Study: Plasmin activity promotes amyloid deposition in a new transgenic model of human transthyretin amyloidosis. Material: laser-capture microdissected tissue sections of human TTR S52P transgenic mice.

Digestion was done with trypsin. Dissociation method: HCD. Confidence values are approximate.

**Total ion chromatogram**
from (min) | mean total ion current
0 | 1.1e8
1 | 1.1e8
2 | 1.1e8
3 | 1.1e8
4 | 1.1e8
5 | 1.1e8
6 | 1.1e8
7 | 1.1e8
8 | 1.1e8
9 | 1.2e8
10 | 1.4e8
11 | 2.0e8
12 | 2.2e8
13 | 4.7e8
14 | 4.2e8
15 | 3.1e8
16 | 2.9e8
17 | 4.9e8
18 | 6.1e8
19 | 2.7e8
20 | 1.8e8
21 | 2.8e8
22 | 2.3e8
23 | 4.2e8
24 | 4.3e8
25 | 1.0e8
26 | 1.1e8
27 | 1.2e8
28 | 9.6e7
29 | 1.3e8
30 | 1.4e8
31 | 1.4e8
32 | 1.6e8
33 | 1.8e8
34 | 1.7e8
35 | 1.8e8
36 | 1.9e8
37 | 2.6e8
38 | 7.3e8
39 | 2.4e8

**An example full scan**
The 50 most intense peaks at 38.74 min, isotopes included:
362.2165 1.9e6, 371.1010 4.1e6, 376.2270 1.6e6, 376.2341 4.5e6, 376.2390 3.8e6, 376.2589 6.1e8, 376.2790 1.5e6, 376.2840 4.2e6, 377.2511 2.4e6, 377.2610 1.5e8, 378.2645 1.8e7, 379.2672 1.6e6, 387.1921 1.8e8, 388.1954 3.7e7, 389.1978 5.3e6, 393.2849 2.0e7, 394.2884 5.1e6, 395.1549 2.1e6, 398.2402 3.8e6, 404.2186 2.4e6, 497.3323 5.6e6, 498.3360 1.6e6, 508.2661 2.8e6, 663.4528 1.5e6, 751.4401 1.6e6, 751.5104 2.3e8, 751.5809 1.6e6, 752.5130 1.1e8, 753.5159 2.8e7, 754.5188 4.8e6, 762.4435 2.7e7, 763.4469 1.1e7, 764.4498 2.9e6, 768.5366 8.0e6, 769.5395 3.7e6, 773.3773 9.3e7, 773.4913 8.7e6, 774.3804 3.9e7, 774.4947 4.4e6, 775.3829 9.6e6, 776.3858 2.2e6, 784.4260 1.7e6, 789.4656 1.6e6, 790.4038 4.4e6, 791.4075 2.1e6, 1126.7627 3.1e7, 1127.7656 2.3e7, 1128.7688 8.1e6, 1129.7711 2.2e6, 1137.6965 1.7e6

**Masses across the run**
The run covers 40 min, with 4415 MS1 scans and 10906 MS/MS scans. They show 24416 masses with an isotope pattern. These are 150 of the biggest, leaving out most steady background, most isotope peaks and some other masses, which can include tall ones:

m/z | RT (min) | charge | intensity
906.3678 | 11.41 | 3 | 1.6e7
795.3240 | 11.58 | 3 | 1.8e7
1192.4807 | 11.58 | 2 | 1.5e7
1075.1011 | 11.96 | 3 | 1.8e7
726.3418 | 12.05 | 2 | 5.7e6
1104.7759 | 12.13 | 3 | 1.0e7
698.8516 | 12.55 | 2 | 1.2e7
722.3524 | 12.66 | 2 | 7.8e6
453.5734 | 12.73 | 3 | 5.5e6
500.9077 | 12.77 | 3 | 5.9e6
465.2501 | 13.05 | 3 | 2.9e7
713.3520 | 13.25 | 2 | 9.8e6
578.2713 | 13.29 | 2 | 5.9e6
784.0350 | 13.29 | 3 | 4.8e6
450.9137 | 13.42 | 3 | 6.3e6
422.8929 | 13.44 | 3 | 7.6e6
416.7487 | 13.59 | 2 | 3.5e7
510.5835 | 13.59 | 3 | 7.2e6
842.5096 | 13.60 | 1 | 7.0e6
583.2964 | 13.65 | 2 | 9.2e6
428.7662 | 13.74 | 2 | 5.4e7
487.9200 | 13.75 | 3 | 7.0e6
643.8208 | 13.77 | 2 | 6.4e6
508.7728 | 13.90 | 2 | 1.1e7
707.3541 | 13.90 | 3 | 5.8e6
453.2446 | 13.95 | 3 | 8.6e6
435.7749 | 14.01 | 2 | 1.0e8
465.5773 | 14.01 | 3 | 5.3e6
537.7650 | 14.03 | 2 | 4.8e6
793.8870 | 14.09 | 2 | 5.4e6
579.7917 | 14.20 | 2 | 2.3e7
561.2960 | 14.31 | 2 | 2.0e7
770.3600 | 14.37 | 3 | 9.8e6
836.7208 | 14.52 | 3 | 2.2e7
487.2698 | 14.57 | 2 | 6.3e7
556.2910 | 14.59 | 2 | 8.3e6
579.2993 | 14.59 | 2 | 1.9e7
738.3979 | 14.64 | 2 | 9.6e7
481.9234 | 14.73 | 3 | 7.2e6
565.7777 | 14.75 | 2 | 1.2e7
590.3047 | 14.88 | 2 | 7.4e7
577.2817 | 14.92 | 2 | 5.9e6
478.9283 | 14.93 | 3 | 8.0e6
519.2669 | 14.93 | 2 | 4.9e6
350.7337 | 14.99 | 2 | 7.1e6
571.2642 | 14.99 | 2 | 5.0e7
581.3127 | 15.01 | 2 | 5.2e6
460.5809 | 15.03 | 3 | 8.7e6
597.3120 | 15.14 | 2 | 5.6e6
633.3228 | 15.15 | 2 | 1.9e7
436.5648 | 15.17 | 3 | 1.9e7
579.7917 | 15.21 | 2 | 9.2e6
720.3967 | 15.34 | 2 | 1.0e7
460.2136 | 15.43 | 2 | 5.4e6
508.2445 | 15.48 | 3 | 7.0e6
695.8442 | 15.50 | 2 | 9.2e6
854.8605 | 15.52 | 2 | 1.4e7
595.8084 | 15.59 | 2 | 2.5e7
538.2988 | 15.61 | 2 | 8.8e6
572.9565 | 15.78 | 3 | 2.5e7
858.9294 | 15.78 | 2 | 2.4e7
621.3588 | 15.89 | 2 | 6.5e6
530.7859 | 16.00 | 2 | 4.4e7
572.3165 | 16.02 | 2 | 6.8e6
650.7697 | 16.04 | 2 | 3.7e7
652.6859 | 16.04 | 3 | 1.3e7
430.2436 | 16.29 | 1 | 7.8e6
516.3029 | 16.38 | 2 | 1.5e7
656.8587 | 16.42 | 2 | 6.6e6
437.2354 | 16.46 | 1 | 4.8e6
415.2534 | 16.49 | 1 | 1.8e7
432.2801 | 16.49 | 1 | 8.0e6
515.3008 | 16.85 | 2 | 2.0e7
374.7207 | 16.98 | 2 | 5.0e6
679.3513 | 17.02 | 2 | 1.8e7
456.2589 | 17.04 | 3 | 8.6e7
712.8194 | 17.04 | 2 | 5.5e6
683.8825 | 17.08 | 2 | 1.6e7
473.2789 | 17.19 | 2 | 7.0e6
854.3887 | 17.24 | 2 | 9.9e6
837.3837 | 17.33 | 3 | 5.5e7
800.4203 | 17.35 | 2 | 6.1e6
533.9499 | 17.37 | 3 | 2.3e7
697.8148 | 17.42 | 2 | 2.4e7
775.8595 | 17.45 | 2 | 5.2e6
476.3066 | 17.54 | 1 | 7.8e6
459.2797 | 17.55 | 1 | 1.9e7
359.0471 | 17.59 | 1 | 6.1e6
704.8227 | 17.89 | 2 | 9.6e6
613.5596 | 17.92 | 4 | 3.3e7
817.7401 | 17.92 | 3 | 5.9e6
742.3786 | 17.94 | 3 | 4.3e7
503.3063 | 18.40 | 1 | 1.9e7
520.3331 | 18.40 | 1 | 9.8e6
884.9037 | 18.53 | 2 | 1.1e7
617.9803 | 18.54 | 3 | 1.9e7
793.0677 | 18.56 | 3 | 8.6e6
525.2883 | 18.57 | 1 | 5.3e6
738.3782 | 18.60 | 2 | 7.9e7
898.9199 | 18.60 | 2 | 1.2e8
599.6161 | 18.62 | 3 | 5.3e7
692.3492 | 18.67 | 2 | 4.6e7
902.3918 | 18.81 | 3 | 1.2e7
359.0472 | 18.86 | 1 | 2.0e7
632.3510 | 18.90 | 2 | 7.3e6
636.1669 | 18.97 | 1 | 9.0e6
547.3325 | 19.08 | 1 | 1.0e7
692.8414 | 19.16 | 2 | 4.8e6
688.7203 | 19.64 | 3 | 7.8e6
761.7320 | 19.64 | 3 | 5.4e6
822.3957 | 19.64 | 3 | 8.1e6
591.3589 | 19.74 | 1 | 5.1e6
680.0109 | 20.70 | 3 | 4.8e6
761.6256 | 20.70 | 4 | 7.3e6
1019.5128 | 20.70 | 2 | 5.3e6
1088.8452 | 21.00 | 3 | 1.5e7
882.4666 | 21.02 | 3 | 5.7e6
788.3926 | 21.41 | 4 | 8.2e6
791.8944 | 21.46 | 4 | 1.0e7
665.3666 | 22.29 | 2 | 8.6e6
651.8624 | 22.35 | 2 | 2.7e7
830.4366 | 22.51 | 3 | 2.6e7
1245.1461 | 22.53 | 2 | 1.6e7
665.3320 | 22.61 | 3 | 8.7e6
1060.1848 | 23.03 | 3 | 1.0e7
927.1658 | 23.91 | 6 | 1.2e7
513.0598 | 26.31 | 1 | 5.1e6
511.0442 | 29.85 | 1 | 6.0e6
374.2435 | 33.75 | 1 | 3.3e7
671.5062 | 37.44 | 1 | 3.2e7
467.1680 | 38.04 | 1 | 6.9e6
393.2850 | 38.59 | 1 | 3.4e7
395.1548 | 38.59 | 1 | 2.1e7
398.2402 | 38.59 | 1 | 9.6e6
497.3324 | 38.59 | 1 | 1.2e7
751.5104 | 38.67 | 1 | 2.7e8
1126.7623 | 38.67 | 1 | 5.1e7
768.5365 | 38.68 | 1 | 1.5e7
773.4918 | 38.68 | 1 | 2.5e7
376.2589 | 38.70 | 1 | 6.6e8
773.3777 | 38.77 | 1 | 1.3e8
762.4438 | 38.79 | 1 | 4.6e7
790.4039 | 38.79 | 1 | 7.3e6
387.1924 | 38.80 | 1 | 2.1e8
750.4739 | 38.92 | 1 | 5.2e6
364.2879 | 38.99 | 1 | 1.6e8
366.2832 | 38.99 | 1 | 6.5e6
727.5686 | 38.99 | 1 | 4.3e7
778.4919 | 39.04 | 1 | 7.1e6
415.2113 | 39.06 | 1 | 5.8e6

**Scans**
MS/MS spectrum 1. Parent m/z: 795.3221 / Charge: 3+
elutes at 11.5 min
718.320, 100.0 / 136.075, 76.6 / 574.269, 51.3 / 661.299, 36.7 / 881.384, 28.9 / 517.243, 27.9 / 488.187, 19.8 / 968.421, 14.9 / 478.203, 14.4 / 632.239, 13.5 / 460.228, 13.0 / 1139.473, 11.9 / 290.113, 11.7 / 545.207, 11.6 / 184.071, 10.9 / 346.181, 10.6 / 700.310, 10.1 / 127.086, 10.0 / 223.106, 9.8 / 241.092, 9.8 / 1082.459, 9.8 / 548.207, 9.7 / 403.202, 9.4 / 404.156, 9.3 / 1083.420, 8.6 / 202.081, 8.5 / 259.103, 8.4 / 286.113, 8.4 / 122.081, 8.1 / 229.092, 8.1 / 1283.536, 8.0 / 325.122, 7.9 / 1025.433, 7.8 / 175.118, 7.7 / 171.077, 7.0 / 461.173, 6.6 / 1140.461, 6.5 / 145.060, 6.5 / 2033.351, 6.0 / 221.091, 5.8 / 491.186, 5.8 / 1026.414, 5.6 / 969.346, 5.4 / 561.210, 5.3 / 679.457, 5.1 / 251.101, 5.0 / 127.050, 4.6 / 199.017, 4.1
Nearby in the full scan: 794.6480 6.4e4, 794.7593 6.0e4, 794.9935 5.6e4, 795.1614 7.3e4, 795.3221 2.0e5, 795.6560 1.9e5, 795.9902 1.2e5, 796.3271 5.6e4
Annotated peaks: {"175.118": "y1 +R", "346.181": "y4 +GGG", "403.202": "y5 +G", "460.228": "y6 +G", "517.243": "y7 +G", "574.269": "y8 +G", "661.299": "y9 +S", "718.320": "y10 +G", "881.384": "y11 +Y", "968.421": "y12 +S", "1025.433": "y13 +G", "1082.459": "y14 +G", "1139.473": "y15 +G", "1283.536": "y17 +GS", "229.092": "b4", "286.113": "b5 +G", "700.310": "y10-H2O", "325.122": "b6-H2O", "488.187": "b7-H2O", "545.207": "b8-H2O", "632.239": "b9-H2O", "1083.420": "b14-H2O", "127.050": "int(GS-H2O)", "145.060": "int(GS)", "184.071": "int(GSG-H2O)", "202.081": "int(GSG)", "221.091": "int(GY)", "223.106": "int(SY-CO)", "251.101": "int(SY)", "259.103": "int(GSGG)", "136.075": "immonium Y"}
Proposed peptides:
#1 GGGGGGYGSGGSSYGSGGGSYGSGGGGGGGR (confidence 99%)
From: Keratin, type II cytoskeletal 1 (KRT1, P04264, Homo sapiens) (or a close relative), a common contaminant

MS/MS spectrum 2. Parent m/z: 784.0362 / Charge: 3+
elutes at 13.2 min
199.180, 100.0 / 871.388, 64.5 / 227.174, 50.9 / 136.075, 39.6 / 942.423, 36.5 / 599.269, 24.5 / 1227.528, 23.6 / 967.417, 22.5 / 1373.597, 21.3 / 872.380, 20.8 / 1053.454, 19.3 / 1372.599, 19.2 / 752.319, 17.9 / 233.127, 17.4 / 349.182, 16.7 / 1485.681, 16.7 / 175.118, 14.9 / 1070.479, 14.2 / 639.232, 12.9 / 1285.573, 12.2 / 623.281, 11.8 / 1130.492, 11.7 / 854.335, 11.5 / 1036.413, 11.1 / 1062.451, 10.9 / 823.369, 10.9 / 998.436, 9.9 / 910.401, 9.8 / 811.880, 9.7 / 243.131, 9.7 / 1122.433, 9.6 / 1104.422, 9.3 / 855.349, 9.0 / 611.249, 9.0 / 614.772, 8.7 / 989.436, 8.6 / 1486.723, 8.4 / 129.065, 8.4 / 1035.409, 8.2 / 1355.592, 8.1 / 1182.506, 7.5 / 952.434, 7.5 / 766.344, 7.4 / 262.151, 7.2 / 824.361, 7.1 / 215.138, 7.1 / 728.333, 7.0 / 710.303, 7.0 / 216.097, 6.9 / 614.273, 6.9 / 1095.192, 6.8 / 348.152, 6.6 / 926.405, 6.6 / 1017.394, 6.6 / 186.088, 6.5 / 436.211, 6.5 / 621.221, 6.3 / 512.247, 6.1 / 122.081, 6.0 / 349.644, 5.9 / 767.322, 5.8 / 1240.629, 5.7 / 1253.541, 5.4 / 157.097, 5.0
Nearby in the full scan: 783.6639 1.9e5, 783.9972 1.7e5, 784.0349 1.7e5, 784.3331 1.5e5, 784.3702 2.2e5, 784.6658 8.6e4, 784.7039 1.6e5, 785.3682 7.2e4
Annotated peaks: {"175.118": "y1 +R", "262.151": "y2 +S", "349.182": "y3 +S", "512.247": "y4 +Y", "599.269": "y5 +S", "871.388": "y8 +SGQ", "942.423": "y9 +A", "1070.479": "y10 +Q", "1285.573": "y12 +SQ", "1372.599": "y13 +S", "1485.681": "y14 +L", "811.880": "y15^2 +H", "1062.451": "y20^2", "227.174": "b2 +LL", "728.333": "b7", "710.303": "y6-NH3", "766.344": "y7-H2O", "767.322": "y7-NH3", "1053.454": "y10-NH3", "1355.592": "y13-NH3", "989.436": "y19-NH3^2", "199.180": "a2", "186.088": "int(GQ)", "215.138": "int(LE-CO)", "216.097": "int(SQ)", "243.131": "int(LE)", "136.075": "immonium Y", "1373.597": "y13 iso1"}
Proposed peptides:
#1 LLEGEDAHLSSQQASGQSYSSR (confidence 99%)
From: Keratin, type I cytoskeletal 16 (KRT16, P08779, Homo sapiens) (or a close relative), a common contaminant

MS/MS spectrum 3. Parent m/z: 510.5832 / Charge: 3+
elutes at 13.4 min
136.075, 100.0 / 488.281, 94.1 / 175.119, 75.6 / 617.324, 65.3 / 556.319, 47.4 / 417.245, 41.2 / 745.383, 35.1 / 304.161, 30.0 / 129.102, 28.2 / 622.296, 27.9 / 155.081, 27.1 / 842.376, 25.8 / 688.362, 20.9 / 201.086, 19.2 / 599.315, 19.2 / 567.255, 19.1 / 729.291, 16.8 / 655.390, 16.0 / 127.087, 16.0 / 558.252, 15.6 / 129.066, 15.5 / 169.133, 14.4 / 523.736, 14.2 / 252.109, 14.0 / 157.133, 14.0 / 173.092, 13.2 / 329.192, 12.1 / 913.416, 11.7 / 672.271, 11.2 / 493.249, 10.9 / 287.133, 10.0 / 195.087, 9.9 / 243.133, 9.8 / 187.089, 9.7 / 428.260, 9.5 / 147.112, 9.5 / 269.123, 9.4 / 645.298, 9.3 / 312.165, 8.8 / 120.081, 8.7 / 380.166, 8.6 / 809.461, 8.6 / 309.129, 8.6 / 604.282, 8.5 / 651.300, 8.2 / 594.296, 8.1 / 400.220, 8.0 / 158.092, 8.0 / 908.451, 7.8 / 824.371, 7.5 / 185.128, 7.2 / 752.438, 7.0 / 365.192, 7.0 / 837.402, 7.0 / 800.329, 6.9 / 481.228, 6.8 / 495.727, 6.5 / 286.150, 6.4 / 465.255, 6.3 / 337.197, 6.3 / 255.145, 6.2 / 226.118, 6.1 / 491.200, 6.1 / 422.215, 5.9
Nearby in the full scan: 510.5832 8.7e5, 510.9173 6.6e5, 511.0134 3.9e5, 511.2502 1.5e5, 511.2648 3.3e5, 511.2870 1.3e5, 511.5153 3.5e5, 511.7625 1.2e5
Annotated peaks: {"175.119": "y1 +R", "304.161": "y2 +E", "417.245": "y3 +L", "488.281": "y4 +A", "617.324": "y5 +E", "688.362": "y6 +A", "745.383": "y7 +G", "908.451": "y8 +Y", "365.192": "b4", "422.215": "b5 +G", "493.249": "b6 +A", "622.296": "b7 +E", "842.376": "b9 +YG", "913.416": "b10 +A", "158.092": "y1-NH3", "286.150": "y2-H2O", "287.133": "y2-NH3", "400.220": "y3-NH3", "599.315": "y5-H2O", "604.282": "b7-H2O", "824.371": "b9-H2O", "337.197": "a4", "465.255": "a6", "594.296": "a7", "129.066": "int(GA)", "157.133": "int(AL-CO)", "173.092": "int(AE-CO)", "185.128": "int(AL)", "195.087": "int(GH)", "201.086": "int(AE)", "243.133": "int(LE)", "252.109": "int(GGH)", "309.129": "int(GGHG)", "136.075": "immonium Y"}
Proposed peptides:
#1 IGGHGAEYGAEALER (confidence 95%)
From: Hemoglobin subunit alpha (Hba, P01942) (or a close relative)

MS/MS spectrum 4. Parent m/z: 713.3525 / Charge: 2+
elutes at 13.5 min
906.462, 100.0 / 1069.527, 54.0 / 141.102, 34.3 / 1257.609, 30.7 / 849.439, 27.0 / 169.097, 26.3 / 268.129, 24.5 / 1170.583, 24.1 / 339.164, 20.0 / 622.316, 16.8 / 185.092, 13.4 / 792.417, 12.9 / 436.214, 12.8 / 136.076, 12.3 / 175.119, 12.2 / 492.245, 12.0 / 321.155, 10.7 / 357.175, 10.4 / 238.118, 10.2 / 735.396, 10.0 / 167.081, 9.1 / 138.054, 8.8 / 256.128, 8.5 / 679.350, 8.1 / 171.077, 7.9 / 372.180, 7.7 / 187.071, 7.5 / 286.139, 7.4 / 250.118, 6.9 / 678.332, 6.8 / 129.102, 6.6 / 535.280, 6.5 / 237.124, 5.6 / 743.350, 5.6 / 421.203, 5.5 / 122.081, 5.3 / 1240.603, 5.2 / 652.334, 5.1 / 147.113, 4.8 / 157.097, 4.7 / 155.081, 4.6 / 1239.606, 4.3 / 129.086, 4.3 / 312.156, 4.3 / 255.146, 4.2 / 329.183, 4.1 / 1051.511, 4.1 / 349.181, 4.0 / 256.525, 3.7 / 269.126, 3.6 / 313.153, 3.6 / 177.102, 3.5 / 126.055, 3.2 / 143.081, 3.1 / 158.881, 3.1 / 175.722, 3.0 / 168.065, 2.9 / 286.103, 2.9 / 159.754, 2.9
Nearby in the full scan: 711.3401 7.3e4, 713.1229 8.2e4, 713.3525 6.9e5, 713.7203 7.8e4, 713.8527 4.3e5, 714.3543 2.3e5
Annotated peaks: {"175.119": "y1 +R", "349.181": "y3 +SS", "436.214": "y4 +S", "535.280": "y5 +V", "622.316": "y6 +S", "735.396": "y7 +L", "792.417": "y8 +G", "849.439": "y9 +G", "906.462": "y10 +G", "1069.527": "y11 +Y", "1170.583": "y12 +T", "1257.609": "y13 +S", "169.097": "b2 +AP", "256.128": "b3 +S", "357.175": "b4 +T", "1051.511": "y11-H2O", "1239.606": "y13-H2O", "238.118": "b3-H2O", "339.164": "b4-H2O", "141.102": "a2", "329.183": "a4", "157.097": "int(PS-CO)", "167.081": "int(PS-H2O)", "185.092": "int(PS)", "268.129": "int(PST-H2O)", "286.139": "int(PST)", "136.076": "immonium Y", "1240.603": "y13-H2O iso1"}
Proposed peptides:
#1 APSTYGGGLSVSSSR (confidence 99%)
From: Keratin, type I cytoskeletal 14 (KRT14, P02533, Homo sapiens) (or a close relative), a common contaminant

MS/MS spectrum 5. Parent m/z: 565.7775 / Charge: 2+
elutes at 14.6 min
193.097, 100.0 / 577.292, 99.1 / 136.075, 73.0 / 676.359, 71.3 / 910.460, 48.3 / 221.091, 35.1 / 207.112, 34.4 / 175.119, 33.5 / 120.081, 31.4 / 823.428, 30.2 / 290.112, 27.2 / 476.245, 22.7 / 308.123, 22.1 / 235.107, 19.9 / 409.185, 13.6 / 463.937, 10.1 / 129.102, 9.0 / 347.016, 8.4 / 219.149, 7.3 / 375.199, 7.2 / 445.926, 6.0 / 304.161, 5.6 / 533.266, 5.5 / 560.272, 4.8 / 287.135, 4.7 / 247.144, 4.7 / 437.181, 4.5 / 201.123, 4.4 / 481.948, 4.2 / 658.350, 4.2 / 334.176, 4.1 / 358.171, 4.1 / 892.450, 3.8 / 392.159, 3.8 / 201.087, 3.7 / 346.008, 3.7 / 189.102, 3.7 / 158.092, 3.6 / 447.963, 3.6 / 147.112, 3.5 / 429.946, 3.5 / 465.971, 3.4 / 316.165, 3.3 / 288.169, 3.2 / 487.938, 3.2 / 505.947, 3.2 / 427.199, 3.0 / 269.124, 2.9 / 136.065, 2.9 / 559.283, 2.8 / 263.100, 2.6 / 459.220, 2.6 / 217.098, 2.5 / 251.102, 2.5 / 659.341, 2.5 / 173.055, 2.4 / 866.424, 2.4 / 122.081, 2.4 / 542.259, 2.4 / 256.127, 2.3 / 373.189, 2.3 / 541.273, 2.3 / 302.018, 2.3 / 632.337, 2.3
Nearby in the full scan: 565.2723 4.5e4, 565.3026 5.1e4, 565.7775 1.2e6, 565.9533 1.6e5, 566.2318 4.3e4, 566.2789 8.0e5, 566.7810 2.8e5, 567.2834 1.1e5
Annotated peaks: {"175.119": "y1 +R", "304.161": "y2 +E", "375.199": "y3 +A", "476.245": "y4 +T", "577.292": "y5 +T", "676.359": "y6 +V", "823.428": "y7 +F", "910.460": "y8 +S", "221.091": "b2 +GY", "308.123": "b3 +S", "158.092": "y1-NH3", "287.135": "y2-NH3", "358.171": "y3-NH3", "459.220": "y4-NH3", "559.283": "y5-H2O", "658.350": "y6-H2O", "892.450": "y8-H2O", "290.112": "b3-H2O", "437.181": "b4-H2O", "193.097": "a2", "201.087": "int(AE)", "201.123": "int(VT)", "207.112": "int(SF-CO)", "217.098": "int(SF-H2O)", "219.149": "int(FV-CO)", "235.107": "int(SF)", "247.144": "int(FV)", "251.102": "int(YS)", "316.165": "int(SFV-H2O)", "334.176": "int(SFV)", "120.081": "immonium F", "136.075": "immonium Y"}
Proposed peptides:
#1 GYSFVTTAER (confidence 99%)
From: Actin, alpha skeletal muscle (Acta1, P68134) (or a close relative)

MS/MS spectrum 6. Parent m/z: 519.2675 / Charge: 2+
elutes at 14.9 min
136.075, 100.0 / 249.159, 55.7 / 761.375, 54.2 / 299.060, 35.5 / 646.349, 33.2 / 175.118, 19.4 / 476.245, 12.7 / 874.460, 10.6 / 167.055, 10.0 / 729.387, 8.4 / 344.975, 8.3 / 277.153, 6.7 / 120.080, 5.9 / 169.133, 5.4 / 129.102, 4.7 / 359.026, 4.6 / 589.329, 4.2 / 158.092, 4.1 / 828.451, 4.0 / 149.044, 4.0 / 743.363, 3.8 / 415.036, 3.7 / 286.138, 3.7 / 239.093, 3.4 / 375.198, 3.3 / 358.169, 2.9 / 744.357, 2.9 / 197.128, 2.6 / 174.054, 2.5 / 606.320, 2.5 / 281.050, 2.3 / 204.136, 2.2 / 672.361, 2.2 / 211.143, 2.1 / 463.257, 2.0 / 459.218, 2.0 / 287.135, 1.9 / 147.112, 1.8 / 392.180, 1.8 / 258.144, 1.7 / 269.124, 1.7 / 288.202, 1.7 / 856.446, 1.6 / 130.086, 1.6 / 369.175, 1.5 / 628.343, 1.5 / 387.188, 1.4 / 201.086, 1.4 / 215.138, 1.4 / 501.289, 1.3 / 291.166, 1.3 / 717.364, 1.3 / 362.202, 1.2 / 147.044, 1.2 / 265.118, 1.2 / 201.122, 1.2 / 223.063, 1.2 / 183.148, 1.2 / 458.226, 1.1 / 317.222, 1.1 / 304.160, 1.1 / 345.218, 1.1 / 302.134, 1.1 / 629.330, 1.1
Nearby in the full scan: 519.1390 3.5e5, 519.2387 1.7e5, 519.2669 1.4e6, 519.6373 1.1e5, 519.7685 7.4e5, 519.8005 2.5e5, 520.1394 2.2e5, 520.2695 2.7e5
Annotated peaks: {"175.118": "y1 +R", "304.160": "y2 +E", "375.198": "y3 +A", "476.245": "y4 +T", "589.329": "y5 +L", "646.349": "y6 +G", "761.375": "y7 +D", "874.460": "y8 +L", "277.153": "b2 +YL", "392.180": "b3 +D", "158.092": "y1-NH3", "287.135": "y2-NH3", "358.169": "y3-NH3", "459.218": "y4-NH3", "628.343": "y6-H2O", "743.363": "y7-H2O", "744.357": "y7-NH3", "856.446": "y8-H2O", "249.159": "a2", "197.128": "int(LT-H2O)", "201.086": "int(AE)", "215.138": "int(LT)", "286.138": "int(LDG)", "302.134": "int(TAE)", "387.188": "int(DGLT)", "136.075": "immonium Y"}
Proposed peptides:
#1 YLDGLTAER (confidence 99%)
From: Keratin, type II cytoskeletal 2 epidermal (KRT2, P35908, Homo sapiens) (or a close relative), a common contaminant

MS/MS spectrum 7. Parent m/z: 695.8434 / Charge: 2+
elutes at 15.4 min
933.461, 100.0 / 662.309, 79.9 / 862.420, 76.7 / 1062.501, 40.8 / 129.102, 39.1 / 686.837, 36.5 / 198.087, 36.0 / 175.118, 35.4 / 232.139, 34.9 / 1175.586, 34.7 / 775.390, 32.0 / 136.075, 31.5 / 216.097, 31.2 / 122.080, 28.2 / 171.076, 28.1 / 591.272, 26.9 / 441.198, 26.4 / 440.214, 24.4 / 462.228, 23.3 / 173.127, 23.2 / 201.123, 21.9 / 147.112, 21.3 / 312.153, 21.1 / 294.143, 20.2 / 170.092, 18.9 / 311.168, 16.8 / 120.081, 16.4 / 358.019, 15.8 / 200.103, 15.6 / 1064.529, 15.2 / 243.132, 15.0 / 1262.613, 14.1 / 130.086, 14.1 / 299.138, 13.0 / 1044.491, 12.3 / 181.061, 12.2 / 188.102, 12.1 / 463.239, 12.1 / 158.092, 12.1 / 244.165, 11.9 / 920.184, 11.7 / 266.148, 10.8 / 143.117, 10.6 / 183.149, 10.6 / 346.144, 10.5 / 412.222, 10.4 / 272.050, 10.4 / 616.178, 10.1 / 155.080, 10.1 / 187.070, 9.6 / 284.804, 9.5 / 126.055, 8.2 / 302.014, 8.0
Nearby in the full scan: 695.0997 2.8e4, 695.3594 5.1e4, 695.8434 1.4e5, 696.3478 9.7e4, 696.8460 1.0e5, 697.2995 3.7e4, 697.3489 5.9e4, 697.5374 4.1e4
Annotated peaks: {"175.118": "y1 +R", "232.139": "y2 +G", "462.228": "y4 +TE", "591.272": "y5 +E", "662.309": "y6 +A", "775.390": "y7 +L", "862.420": "y8 +S", "933.461": "y9 +A", "1062.501": "y10 +E", "1175.586": "y11 +L", "1262.613": "y12 +S", "216.097": "b2 +QS", "158.092": "y1-NH3", "1044.491": "y10-H2O", "198.087": "b2-H2O", "311.168": "b3-H2O", "312.153": "b3-NH3", "440.214": "b4-H2O", "441.198": "b4-NH3", "188.102": "a2", "686.837": "precursor-H2O^2", "173.127": "int(SL-CO)", "187.070": "int(EG)", "201.123": "int(SL)", "243.132": "int(LE)"}
Proposed peptides:
#1 QSLEASLAETEGR (confidence 99%)
From: Keratin, type I cytoskeletal 10 (KRT10, P13645, Homo sapiens) (or a close relative), a common contaminant

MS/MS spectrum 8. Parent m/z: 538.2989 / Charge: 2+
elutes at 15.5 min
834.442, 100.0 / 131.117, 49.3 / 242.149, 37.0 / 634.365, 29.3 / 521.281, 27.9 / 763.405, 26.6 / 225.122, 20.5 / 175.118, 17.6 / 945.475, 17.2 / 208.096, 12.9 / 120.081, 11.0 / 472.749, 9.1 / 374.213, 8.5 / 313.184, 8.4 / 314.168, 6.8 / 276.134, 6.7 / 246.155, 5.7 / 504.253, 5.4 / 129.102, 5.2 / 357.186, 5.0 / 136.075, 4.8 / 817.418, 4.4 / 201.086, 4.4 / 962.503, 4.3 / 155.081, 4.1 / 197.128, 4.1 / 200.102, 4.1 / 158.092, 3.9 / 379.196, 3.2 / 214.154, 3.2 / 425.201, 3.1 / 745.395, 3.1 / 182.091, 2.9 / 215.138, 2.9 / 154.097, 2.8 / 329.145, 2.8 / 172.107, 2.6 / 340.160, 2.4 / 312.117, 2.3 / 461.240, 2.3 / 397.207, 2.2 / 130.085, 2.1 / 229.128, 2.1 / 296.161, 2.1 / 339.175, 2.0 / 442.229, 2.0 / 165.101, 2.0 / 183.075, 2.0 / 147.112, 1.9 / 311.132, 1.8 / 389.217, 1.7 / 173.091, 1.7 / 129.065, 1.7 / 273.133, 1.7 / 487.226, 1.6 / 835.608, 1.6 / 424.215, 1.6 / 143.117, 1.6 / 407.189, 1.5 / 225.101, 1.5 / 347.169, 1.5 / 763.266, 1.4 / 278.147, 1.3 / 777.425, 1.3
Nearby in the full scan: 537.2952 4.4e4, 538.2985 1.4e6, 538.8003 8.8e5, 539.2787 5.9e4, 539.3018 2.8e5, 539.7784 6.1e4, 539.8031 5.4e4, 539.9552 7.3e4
Annotated peaks: {"175.118": "y1 +R", "246.155": "y2 +A", "374.213": "y3 +Q", "521.281": "y4 +F", "634.365": "y5 +I", "763.405": "y6 +E", "834.442": "y7 +A", "962.503": "y8 +Q", "242.149": "b2 +LQ", "313.184": "b3 +A", "442.229": "b4 +E", "158.092": "y1-NH3", "229.128": "y2-NH3", "357.186": "y3-NH3", "504.253": "y4-NH3", "745.395": "y6-H2O", "817.418": "y7-NH3", "945.475": "y8-NH3", "472.749": "y8-H2O^2", "225.122": "b2-NH3", "296.161": "b3-NH3", "424.215": "b4-H2O", "425.201": "b4-NH3", "214.154": "a2", "172.107": "int(QA-CO)", "173.091": "int(AE-CO)", "183.075": "int(AE-H2O)", "200.102": "int(QA)", "201.086": "int(AE)", "276.134": "int(FQ)", "311.132": "int(QAE-H2O)", "314.168": "int(AEI)", "329.145": "int(QAE)", "347.169": "int(FQA)", "389.217": "int(IFQ)", "461.240": "int(AEIF)", "120.081": "immonium F"}
Proposed peptides:
#1 LQAEIFQAR (confidence 99%)
From: Apolipoprotein E (Apoe, P08226)

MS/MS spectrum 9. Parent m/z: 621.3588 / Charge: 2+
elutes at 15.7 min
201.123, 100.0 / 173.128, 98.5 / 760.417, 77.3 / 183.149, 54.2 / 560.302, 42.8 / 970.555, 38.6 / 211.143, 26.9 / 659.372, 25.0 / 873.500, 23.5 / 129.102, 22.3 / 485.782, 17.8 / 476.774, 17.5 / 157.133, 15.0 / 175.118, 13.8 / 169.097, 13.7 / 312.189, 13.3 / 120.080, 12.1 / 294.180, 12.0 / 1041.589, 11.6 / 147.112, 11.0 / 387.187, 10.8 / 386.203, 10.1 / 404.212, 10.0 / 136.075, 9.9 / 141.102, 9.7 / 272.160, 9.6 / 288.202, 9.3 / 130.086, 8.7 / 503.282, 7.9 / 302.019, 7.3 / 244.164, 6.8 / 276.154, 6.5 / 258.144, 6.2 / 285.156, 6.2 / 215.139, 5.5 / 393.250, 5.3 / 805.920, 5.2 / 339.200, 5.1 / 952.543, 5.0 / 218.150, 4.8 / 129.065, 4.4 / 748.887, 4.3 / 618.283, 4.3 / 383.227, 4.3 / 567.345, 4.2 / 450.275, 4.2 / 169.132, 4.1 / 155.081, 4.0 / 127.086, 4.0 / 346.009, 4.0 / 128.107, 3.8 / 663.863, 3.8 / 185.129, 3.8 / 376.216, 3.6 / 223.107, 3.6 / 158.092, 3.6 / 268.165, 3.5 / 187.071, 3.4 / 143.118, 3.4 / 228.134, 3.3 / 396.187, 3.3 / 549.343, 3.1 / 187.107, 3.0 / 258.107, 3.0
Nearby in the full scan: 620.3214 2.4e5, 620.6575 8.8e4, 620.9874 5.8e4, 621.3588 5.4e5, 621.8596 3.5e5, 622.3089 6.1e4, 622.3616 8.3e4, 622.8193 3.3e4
Annotated peaks: {"147.112": "y1 +K", "276.154": "y2 +E", "404.212": "y3 +Q", "503.282": "y4 +V", "560.302": "y5 +G", "659.372": "y6 +V", "760.417": "y7 +T", "873.500": "y8 +L", "970.555": "y9 +P", "485.782": "y9^2", "1041.589": "y10 +A", "201.123": "b2 +SL", "272.160": "b3 +A", "129.102": "y1-H2O", "130.086": "y1-NH3", "258.144": "y2-H2O", "386.203": "y3-H2O", "387.187": "y3-NH3", "952.543": "y9-H2O", "476.774": "y9-H2O^2", "173.128": "a2", "244.164": "a3", "141.102": "int(AP-CO)", "157.133": "int(LA-CO)", "169.097": "int(AP)", "183.149": "int(PL-CO)", "185.129": "int(LA)", "211.143": "int(PL)", "215.139": "int(LT)", "228.134": "int(VQ)", "258.107": "int(QE)", "285.156": "int(GVQ)", "294.180": "int(PLT-H2O)", "312.189": "int(PLT)", "383.227": "int(APLT)", "567.345": "int(PLTVGV)"}
Proposed peptides:
#1 SLAPLTVGVQEK (confidence 99%)
From: Apolipoprotein A-IV (Apoa4, P06728)

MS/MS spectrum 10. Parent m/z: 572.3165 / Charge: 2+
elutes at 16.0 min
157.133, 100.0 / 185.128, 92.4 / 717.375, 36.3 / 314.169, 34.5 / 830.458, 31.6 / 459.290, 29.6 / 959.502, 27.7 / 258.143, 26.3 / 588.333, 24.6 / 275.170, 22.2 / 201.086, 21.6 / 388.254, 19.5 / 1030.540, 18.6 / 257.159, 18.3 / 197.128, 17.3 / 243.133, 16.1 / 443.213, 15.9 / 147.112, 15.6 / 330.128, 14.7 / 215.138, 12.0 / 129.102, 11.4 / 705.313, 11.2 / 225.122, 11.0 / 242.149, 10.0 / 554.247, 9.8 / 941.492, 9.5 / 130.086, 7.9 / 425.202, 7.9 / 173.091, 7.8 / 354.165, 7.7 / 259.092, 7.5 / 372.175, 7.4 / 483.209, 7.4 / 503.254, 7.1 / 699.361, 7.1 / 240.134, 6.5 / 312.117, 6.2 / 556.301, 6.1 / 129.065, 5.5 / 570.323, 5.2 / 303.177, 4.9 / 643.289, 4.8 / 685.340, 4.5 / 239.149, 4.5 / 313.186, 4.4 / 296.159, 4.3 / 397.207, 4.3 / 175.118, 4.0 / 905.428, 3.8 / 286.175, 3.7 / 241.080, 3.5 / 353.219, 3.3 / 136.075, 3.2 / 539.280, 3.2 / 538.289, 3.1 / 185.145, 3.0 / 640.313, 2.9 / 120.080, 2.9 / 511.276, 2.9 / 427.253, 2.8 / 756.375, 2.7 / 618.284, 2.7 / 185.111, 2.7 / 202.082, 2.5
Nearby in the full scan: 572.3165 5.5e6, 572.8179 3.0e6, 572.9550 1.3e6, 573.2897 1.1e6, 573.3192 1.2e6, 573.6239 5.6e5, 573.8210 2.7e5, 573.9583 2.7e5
Annotated peaks: {"147.112": "y1 +K", "275.170": "y2 +Q", "388.254": "y3 +L", "459.290": "y4 +A", "588.333": "y5 +E", "717.375": "y6 +E", "830.458": "y7 +L", "959.502": "y8 +E", "1030.540": "y9 +A", "185.128": "b2 +LA", "314.169": "b3 +E", "427.253": "b4 +L", "556.301": "b5 +E", "685.340": "b6 +E", "756.375": "b7 +A", "129.102": "y1-H2O", "130.086": "y1-NH3", "257.159": "y2-H2O", "258.143": "y2-NH3", "570.323": "y5-H2O", "699.361": "y6-H2O", "941.492": "y8-H2O", "296.159": "b3-H2O", "538.289": "b5-H2O", "157.133": "a2", "286.175": "a3", "173.091": "int(AE-CO)", "201.086": "int(AE)", "215.138": "int(EL-CO)", "225.122": "int(EL-H2O)", "241.080": "int(EE-H2O)", "242.149": "int(LQ)", "243.133": "int(EL)", "259.092": "int(EE)", "312.117": "int(EEA-H2O)", "313.186": "int(ALQ)", "330.128": "int(EEA)", "354.165": "int(ELE-H2O)", "372.175": "int(ELE)", "443.213": "int(AELE)"}
Proposed peptides:
#1 LAELEEALQK (confidence 99%)
From: Keratin, type II cytoskeletal 5 (KRT5, P13647, Homo sapiens) (or a close relative), a common contaminant

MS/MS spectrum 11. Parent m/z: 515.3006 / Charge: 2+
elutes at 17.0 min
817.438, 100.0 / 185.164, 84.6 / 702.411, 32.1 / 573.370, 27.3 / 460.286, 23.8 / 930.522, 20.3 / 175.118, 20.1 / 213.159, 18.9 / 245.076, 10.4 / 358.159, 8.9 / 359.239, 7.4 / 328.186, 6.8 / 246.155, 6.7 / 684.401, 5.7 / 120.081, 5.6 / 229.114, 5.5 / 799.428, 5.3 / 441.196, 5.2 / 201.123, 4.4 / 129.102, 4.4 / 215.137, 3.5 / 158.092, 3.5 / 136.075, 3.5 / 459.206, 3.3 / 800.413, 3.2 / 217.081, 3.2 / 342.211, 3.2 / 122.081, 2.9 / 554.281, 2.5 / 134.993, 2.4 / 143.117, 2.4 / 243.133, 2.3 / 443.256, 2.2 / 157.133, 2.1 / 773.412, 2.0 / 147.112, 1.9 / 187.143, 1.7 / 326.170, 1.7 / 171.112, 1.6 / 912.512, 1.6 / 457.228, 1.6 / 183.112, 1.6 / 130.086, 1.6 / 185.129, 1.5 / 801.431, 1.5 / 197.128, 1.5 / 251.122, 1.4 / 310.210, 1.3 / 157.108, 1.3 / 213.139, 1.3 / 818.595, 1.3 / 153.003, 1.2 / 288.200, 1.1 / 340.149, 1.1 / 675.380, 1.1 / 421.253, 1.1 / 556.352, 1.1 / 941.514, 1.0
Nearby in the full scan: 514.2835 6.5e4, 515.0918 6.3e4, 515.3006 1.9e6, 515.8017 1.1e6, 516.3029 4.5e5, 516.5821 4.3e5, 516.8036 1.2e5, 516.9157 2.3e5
Annotated peaks: {"175.118": "y1 +R", "246.155": "y2 +A", "359.239": "y3 +L", "460.286": "y4 +T", "573.370": "y5 +L", "702.411": "y6 +E", "817.438": "y7 +D", "930.522": "y8 +L", "213.159": "b2 +VL", "328.186": "b3 +D", "457.228": "b4 +E", "157.108": "y1-H2O", "158.092": "y1-NH3", "342.211": "y3-NH3", "443.256": "y4-NH3", "684.401": "y6-H2O", "799.428": "y7-H2O", "800.413": "y7-NH3", "912.512": "y8-H2O", "185.164": "a2", "157.133": "int(LA-CO)", "185.129": "int(LA)", "187.143": "int(LT-CO)", "197.128": "int(LT-H2O)", "215.137": "int(LT)", "217.081": "int(DE-CO)", "243.133": "int(EL)", "245.076": "int(DE)", "340.149": "int(LDE-H2O)", "358.159": "int(LDE)", "459.206": "int(DELT)"}
Proposed peptides:
#1 VLDELTLAR (confidence 99%)
From: Keratin, type I cytoskeletal 14 (Krt14, Q61781) (or a close relative), a common contaminant

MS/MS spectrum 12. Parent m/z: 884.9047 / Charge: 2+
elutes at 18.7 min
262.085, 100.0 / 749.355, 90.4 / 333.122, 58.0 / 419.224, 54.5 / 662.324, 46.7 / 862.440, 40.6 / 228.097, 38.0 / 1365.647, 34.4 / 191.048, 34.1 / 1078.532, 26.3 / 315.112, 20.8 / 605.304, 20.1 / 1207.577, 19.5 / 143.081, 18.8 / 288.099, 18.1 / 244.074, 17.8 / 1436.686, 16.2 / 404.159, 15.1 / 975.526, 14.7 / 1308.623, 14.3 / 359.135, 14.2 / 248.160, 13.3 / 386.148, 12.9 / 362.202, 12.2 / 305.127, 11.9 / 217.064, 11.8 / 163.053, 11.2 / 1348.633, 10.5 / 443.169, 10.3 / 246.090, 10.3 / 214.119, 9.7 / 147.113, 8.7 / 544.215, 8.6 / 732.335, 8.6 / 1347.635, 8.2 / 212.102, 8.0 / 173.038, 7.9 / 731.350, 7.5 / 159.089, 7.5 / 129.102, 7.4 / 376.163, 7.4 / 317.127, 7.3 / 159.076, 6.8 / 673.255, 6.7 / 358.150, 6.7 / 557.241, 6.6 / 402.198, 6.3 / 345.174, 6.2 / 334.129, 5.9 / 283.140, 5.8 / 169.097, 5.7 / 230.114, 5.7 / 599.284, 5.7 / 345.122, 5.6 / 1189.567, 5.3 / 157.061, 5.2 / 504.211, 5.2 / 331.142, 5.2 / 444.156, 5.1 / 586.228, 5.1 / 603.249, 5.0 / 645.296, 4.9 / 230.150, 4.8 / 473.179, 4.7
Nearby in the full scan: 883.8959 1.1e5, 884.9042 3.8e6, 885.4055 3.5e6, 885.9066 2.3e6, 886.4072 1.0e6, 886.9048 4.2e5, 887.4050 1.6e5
Annotated peaks: {"147.113": "y1 +K", "248.160": "y2 +T", "362.202": "y3 +N", "419.224": "y4 +G", "605.304": "y5 +W", "662.324": "y6 +G", "749.355": "y7 +S", "862.440": "y8 +I", "975.526": "y9 +L", "1078.532": "y10 +C", "1207.577": "y11 +E", "1308.623": "y12 +T", "1365.647": "y13 +G", "1436.686": "y14 +A", "191.048": "b2 +SC", "262.085": "b3 +A", "333.122": "b4 +A", "404.159": "b5 +A", "129.102": "y1-H2O", "230.150": "y2-H2O", "345.174": "y3-NH3", "402.198": "y4-NH3", "645.296": "y6-NH3", "731.350": "y7-H2O", "732.335": "y7-NH3", "1189.567": "y11-H2O", "1347.635": "y13-H2O", "173.038": "b2-H2O", "244.074": "b3-H2O", "315.112": "b4-H2O", "386.148": "b5-H2O", "443.169": "b6-H2O", "544.215": "b7-H2O", "673.255": "b8-H2O", "163.053": "a2", "305.127": "a4", "376.163": "a5", "143.081": "int(AA)", "159.076": "int(GT)", "212.102": "int(AGT-H2O)", "214.119": "int(AAA)", "230.114": "int(AGT)", "246.090": "int(CAA)", "317.127": "int(CAAA)", "331.142": "int(SGW)", "358.150": "int(WGN)", "159.089": "immonium W", "1348.633": "y13-H2O iso1"}
Proposed peptides:
#1 SCAAAGTECLISGWGNTK (confidence 99%)
From: Trypsin (P00761, Sus scrofa), a common contaminant

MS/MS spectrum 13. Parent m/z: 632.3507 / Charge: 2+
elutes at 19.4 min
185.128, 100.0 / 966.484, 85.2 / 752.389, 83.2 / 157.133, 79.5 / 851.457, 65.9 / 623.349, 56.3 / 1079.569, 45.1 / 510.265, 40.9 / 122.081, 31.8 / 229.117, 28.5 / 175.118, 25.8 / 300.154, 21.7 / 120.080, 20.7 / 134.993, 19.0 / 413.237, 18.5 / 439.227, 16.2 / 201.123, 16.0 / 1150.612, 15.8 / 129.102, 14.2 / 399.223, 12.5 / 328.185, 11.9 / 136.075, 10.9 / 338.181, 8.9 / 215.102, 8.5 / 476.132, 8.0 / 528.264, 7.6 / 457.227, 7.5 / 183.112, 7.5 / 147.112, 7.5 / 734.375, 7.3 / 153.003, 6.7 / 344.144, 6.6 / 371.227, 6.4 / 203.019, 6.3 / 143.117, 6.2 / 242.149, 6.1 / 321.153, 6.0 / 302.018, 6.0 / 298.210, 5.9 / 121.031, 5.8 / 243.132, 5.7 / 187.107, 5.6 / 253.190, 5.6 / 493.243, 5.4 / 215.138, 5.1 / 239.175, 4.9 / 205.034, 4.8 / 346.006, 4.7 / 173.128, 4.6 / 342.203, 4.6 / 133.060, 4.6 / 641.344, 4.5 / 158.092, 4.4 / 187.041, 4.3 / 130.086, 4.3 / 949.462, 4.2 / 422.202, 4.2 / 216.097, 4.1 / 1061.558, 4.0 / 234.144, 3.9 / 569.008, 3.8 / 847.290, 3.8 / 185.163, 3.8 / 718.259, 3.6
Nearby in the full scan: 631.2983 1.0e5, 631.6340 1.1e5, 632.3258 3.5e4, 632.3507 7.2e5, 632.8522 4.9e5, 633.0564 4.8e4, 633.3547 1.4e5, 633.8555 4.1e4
Annotated peaks: {"175.118": "y1 +R", "338.181": "y2 +Y", "439.227": "y3 +T", "510.265": "y4 +A", "623.349": "y5 +I", "752.389": "y6 +E", "851.457": "y7 +V", "966.484": "y8 +D", "1079.569": "y9 +L", "1150.612": "y10 +A", "185.128": "b2 +LA", "298.210": "b3 +L", "413.237": "b4 +D", "641.344": "b6 +VE", "158.092": "y1-NH3", "321.153": "y2-NH3", "422.202": "y3-NH3", "493.243": "y4-NH3", "734.375": "y6-H2O", "949.462": "y8-NH3", "1061.558": "y9-H2O", "157.133": "a2", "187.107": "int(DV-CO)", "201.123": "int(LD-CO)", "215.102": "int(DV)", "215.138": "int(EI-CO)", "229.117": "int(LD)", "243.132": "int(EI)", "300.154": "int(ALD)", "328.185": "int(LDV)", "342.203": "int(VEI)", "344.144": "int(DVE)", "399.223": "int(ALDV)", "457.227": "int(LDVE)", "136.075": "immonium Y"}
Proposed peptides:
#1 LALDVEIATYR (confidence 99%)
From: Keratin, type II cytoskeletal 6A (Krt6a, P50446) (or a close relative), a common contaminant

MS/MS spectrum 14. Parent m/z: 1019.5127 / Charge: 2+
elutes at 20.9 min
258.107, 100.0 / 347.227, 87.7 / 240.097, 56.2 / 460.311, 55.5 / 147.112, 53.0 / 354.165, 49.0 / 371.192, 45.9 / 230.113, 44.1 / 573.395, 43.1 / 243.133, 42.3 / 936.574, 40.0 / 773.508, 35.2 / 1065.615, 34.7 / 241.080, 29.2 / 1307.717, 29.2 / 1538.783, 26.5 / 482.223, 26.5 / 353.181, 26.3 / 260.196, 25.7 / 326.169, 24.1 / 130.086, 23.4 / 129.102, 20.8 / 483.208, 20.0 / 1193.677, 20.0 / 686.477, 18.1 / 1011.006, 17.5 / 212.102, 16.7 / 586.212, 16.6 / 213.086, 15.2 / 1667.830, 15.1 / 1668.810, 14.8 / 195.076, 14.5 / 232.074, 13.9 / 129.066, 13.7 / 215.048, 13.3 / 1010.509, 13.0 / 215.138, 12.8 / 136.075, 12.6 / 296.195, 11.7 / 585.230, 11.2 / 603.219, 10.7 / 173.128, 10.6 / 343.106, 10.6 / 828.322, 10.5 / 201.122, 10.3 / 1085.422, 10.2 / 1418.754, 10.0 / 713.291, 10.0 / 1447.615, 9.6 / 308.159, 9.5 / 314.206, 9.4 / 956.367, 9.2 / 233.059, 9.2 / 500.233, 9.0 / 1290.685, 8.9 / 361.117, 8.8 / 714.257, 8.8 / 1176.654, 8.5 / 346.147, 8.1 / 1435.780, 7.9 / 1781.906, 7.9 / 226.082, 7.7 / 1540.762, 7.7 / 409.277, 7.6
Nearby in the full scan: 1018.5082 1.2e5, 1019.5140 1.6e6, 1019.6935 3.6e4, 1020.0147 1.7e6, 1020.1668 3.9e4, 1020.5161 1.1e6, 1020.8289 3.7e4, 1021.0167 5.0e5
Annotated peaks: {"147.112": "y1 +K", "260.196": "y2 +I", "347.227": "y3 +S", "460.311": "y4 +L", "573.395": "y5 +L", "686.477": "y6 +L", "773.508": "y7 +S", "936.574": "y8 +Y", "1065.615": "y9 +E", "1193.677": "y10 +Q", "1307.717": "y11 +N", "1435.780": "y12 +Q", "1538.783": "y13 +C", "1667.830": "y14 +E", "258.107": "b2 +QE", "371.192": "b3 +I", "500.233": "b4 +E", "129.102": "y1-H2O", "130.086": "y1-NH3", "1176.654": "y10-NH3", "1290.685": "y11-NH3", "1418.754": "y12-NH3", "240.097": "b2-H2O", "241.080": "b2-NH3", "353.181": "b3-H2O", "354.165": "b3-NH3", "482.223": "b4-H2O", "483.208": "b4-NH3", "585.230": "b5-H2O", "586.212": "b5-NH3", "713.291": "b6-H2O", "828.322": "b7-NH3", "956.367": "b8-NH3", "1085.422": "b9-NH3", "1447.615": "b12-H2O", "230.113": "a2", "1010.509": "precursor-H2O^2", "173.128": "int(SL-CO)", "201.122": "int(SL)", "215.048": "int(EC-H2O)", "215.138": "int(EI-CO)", "232.074": "int(CQ)", "233.059": "int(EC)", "243.133": "int(EI)", "296.195": "int(SLL-H2O)", "314.206": "int(SLL)", "343.106": "int(ECQ-H2O)", "361.117": "int(ECQ)", "136.075": "immonium Y", "1011.006": "precursor-H2O^2 iso1"}
Proposed peptides:
#1 QEIECQNQEYSLLLSIK (confidence 99%)
From: Keratin, type I cytoskeletal 9 (KRT9, P35527, Homo sapiens) (or a close relative), a common contaminant

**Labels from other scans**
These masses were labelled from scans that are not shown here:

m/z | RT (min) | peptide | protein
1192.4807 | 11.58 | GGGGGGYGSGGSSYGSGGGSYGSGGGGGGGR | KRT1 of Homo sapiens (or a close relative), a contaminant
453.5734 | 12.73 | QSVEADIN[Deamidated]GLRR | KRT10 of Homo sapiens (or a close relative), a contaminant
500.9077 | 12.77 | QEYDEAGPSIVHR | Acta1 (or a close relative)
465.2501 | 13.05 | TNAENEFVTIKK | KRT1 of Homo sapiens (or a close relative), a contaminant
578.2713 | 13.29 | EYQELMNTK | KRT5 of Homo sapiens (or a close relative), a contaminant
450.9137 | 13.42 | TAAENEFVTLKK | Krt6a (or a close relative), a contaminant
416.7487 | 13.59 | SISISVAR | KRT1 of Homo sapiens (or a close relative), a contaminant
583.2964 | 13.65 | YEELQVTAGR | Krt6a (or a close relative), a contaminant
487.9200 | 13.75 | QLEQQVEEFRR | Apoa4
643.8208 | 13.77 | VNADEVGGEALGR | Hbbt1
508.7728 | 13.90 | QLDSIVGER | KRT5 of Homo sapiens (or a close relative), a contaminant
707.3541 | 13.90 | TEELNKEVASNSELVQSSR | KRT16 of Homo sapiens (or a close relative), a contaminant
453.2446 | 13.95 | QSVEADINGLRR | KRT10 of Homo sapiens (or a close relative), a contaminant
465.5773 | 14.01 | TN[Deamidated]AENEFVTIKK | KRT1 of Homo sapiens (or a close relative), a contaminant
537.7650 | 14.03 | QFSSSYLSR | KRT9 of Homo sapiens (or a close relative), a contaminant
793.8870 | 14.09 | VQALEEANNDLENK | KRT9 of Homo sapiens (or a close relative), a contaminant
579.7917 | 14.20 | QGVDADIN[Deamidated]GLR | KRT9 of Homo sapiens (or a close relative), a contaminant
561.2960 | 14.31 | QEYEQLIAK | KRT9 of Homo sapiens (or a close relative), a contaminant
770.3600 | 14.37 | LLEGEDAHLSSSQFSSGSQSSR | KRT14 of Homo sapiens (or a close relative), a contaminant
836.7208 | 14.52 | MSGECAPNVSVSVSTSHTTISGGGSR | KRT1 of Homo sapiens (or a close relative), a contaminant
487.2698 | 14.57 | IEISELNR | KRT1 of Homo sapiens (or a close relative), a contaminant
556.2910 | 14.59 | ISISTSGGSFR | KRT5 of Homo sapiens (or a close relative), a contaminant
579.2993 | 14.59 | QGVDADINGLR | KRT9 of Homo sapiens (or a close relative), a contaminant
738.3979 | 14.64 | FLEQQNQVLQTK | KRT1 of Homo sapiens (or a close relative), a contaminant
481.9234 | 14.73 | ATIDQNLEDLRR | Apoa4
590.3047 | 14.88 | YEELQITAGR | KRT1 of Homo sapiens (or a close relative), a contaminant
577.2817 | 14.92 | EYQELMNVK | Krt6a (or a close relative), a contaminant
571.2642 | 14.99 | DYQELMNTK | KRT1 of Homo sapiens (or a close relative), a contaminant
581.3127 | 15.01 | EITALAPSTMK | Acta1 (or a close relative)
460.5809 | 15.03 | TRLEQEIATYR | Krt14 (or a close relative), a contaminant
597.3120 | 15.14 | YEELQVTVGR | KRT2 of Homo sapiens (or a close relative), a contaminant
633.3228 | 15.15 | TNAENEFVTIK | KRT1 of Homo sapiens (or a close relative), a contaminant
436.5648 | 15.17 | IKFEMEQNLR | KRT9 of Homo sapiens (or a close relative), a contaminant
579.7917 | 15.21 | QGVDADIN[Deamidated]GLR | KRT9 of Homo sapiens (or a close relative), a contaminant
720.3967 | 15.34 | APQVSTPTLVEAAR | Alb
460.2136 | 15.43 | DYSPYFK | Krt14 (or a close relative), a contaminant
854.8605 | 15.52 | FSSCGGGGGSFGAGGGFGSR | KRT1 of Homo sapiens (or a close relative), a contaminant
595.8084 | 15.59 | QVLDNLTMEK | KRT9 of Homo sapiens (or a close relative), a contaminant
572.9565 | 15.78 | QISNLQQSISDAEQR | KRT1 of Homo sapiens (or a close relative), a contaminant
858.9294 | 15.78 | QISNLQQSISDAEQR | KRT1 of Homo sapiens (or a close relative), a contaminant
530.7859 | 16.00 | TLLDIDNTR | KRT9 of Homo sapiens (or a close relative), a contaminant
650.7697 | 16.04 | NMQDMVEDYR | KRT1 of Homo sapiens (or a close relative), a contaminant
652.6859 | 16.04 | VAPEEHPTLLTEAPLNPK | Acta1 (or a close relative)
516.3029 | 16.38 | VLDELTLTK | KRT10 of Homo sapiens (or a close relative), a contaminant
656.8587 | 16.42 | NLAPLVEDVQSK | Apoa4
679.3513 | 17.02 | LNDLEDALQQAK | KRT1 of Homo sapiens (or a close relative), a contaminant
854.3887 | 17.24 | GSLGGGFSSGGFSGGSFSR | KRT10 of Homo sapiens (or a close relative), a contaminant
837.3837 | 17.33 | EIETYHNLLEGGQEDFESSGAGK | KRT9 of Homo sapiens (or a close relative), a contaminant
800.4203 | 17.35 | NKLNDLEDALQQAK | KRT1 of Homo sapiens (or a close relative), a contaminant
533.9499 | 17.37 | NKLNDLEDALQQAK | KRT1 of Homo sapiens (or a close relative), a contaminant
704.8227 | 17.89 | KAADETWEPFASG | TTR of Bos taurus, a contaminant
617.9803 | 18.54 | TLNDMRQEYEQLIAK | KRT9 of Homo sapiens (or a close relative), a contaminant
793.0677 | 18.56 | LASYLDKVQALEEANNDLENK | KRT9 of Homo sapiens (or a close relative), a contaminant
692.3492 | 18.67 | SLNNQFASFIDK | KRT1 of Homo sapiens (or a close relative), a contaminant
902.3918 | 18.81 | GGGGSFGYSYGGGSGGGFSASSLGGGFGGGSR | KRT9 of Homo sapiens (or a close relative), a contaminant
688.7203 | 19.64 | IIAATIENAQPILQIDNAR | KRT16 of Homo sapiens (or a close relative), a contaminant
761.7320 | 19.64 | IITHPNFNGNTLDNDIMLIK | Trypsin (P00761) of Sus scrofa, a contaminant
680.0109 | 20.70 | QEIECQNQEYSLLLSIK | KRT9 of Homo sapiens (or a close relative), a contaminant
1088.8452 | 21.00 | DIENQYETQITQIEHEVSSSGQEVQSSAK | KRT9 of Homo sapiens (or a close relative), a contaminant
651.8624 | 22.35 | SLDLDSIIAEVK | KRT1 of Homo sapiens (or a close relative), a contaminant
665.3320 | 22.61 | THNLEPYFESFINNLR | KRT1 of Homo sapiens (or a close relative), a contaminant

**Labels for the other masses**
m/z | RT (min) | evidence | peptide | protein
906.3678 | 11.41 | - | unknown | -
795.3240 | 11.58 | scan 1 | GGGGGGYGSGGSSYGSGGGSYGSGGGGGGGR | KRT1 of Homo sapiens (or a close relative), a contaminant
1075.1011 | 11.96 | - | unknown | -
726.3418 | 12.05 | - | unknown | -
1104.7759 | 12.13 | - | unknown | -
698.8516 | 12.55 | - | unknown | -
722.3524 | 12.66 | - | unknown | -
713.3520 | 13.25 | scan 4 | APSTYGGGLSVSSSR | KRT14 of Homo sapiens (or a close relative), a contaminant
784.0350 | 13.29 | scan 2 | LLEGEDAHLSSQQASGQSYSSR | KRT16 of Homo sapiens (or a close relative), a contaminant
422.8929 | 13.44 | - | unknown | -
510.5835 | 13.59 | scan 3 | IGGHGAEYGAEALER | Hba (or a close relative)
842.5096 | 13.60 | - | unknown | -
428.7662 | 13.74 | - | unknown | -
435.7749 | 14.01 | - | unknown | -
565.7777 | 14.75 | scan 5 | GYSFVTTAER | Acta1 (or a close relative)
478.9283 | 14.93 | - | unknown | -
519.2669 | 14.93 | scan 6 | YLDGLTAER | KRT2 of Homo sapiens (or a close relative), a contaminant
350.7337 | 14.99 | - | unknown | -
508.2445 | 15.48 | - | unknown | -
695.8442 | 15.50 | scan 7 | QSLEASLAETEGR | KRT10 of Homo sapiens (or a close relative), a contaminant
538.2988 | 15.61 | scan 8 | LQAEIFQAR | Apoe
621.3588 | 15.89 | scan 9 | SLAPLTVGVQEK | Apoa4
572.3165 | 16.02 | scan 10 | LAELEEALQK | KRT5 of Homo sapiens (or a close relative), a contaminant
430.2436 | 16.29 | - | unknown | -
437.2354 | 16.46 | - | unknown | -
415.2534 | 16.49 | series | probably a PEG-type polymer or detergent, in a series 44.026 Da apart in neutral mass | -
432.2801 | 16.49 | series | probably a PEG-type polymer or detergent, in a series 44.026 Da apart in neutral mass | -
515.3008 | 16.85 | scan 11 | VLDELTLAR | Krt14 (or a close relative), a contaminant
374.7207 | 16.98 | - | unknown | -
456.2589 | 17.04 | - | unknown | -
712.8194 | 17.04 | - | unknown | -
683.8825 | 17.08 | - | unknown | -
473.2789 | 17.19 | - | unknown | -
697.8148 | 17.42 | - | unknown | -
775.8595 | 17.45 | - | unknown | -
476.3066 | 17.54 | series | probably a PEG-type polymer or detergent, in a series 44.026 Da apart in neutral mass | -
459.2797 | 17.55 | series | probably a PEG-type polymer or detergent, in a series 44.026 Da apart in neutral mass | -
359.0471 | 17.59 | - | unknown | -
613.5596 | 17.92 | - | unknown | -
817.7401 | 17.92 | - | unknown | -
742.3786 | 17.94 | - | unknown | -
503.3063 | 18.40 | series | probably a PEG-type polymer or detergent, in a series 44.026 Da apart in neutral mass | -
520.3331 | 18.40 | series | probably a PEG-type polymer or detergent, in a series 44.026 Da apart in neutral mass | -
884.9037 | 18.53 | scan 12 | SCAAAGTECLISGWGNTK | Trypsin (P00761) of Sus scrofa, a contaminant
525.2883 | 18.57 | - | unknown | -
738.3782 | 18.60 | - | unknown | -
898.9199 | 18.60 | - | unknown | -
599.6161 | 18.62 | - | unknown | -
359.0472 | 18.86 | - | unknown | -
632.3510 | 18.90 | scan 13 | LALDVEIATYR | Krt6a (or a close relative), a contaminant
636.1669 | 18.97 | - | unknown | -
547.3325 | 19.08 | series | probably a PEG-type polymer or detergent, in a series 44.026 Da apart in neutral mass | -
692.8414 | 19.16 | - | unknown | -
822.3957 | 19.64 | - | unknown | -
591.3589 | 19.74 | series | probably a PEG-type polymer or detergent, in a series 44.026 Da apart in neutral mass | -
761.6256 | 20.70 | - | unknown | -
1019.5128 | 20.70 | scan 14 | QEIECQNQEYSLLLSIK | KRT9 of Homo sapiens (or a close relative), a contaminant
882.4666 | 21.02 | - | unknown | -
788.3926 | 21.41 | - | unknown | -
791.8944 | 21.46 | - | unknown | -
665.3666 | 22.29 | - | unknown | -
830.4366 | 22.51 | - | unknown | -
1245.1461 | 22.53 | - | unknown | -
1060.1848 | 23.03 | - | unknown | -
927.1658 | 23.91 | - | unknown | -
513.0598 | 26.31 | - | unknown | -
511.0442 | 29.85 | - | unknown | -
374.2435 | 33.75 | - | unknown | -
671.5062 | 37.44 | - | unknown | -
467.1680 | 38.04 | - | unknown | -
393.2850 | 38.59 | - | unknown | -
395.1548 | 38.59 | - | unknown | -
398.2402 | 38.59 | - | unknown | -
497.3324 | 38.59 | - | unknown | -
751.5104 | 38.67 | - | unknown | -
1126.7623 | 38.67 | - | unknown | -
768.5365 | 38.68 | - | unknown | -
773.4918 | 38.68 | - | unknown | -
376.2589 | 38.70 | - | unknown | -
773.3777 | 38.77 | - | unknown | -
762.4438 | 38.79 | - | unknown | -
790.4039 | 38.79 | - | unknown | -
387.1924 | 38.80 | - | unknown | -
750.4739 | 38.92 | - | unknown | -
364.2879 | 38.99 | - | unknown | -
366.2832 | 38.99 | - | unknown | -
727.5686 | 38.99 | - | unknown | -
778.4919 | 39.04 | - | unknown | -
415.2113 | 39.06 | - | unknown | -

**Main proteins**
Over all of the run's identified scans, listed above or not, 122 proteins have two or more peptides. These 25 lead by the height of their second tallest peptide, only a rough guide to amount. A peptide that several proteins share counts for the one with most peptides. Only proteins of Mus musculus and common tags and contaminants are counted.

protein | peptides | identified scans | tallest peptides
Trypsin (P00761, Sus scrofa), a common contaminant | 11 | 39 | 3.8e8 8.0e7 1.1e7
Keratin, type II cytoskeletal 1 (KRT1, P04264, Homo sapiens), a common contaminant | 50 | 179 | 9.6e7 7.4e7 6.3e7
Keratin, type I cytoskeletal 9 (KRT9, P35527, Homo sapiens), a common contaminant | 42 | 125 | 5.5e7 4.4e7 3.7e7
Keratin, type I cytoskeletal 10 (KRT10, P13645, Homo sapiens), a common contaminant | 31 | 76 | 2.3e7 1.5e7 1.2e7
Keratin, type I cytoskeletal 14 (KRT14, P02533, Homo sapiens), a common contaminant | 15 | 32 | 2.3e7 1.2e7 9.8e6
Actin, alpha skeletal muscle (Acta1, P68134) | 11 | 30 | 1.3e7 1.2e7 8.3e6
Keratin, type II cytoskeletal 5 (KRT5, P13647, Homo sapiens), a common contaminant | 27 | 53 | 1.5e7 1.1e7 8.3e6
Keratin, type I cytoskeletal 14 (Krt14, Q61781), a common contaminant | 22 | 44 | 2.0e7 8.7e6 5.4e6
Keratin, type II cytoskeletal 6A (Krt6a, P50446), a common contaminant | 18 | 33 | 9.2e6 7.3e6 6.3e6
Apolipoprotein A-IV (Apoa4, P06728) | 18 | 24 | 7.2e6 7.0e6 6.6e6
Keratin, type I cytoskeletal 16 (KRT16, P08779, Homo sapiens), a common contaminant | 19 | 39 | 7.8e6 5.8e6 4.8e6
Keratin, type II cytoskeletal 2 epidermal (KRT2, P35908, Homo sapiens), a common contaminant | 23 | 42 | 5.6e6 4.9e6 4.7e6
Albumin (ALB, P02769, Bos taurus), a common contaminant | 20 | 26 | 7.5e6 4.4e6 3.3e6
Transthyretin (TTR, O46375, Bos taurus), a common contaminant | 7 | 10 | 9.6e6 4.0e6 2.6e6
Myosin-1 (Myh1, Q5SX40) | 56 | 91 | 4.2e6 3.8e6 3.7e6
Albumin (Alb, P07724) | 17 | 31 | 1.0e7 3.8e6 3.2e6
Hemoglobin subunit alpha (Hba, P01942) | 6 | 10 | 7.2e6 3.8e6 1.6e6
Keratin, type II cytoskeletal 6A (KRT6A, P02538, Homo sapiens), a common contaminant | 9 | 17 | 3.8e6 3.4e6 3.4e6
Apolipoprotein E (Apoe, P08226) | 13 | 22 | 8.8e6 3.2e6 2.1e6
Collagen alpha-1(III) chain (Col3a1, P08121) | 5 | 5 | 3.5e6 3.0e6 1.2e6
Histone H4 (H4c1, P62806) | 4 | 6 | 4.9e6 2.6e6 5.1e5
Actin, cytoplasmic 2 (Actg1, P63260) (or a close relative) | 5 | 8 | 2.6e6 2.4e6 1.1e6
Collagen alpha-1(I) chain (Col1a1, P11087) | 7 | 10 | 2.7e6 2.2e6 2.2e6
Serum amyloid P-component (Apcs, P12246) | 5 | 7 | 2.2e6 2.1e6 1.5e6
Vitronectin (Vtn, P29788) | 8 | 16 | 3.0e6 1.9e6 1.4e6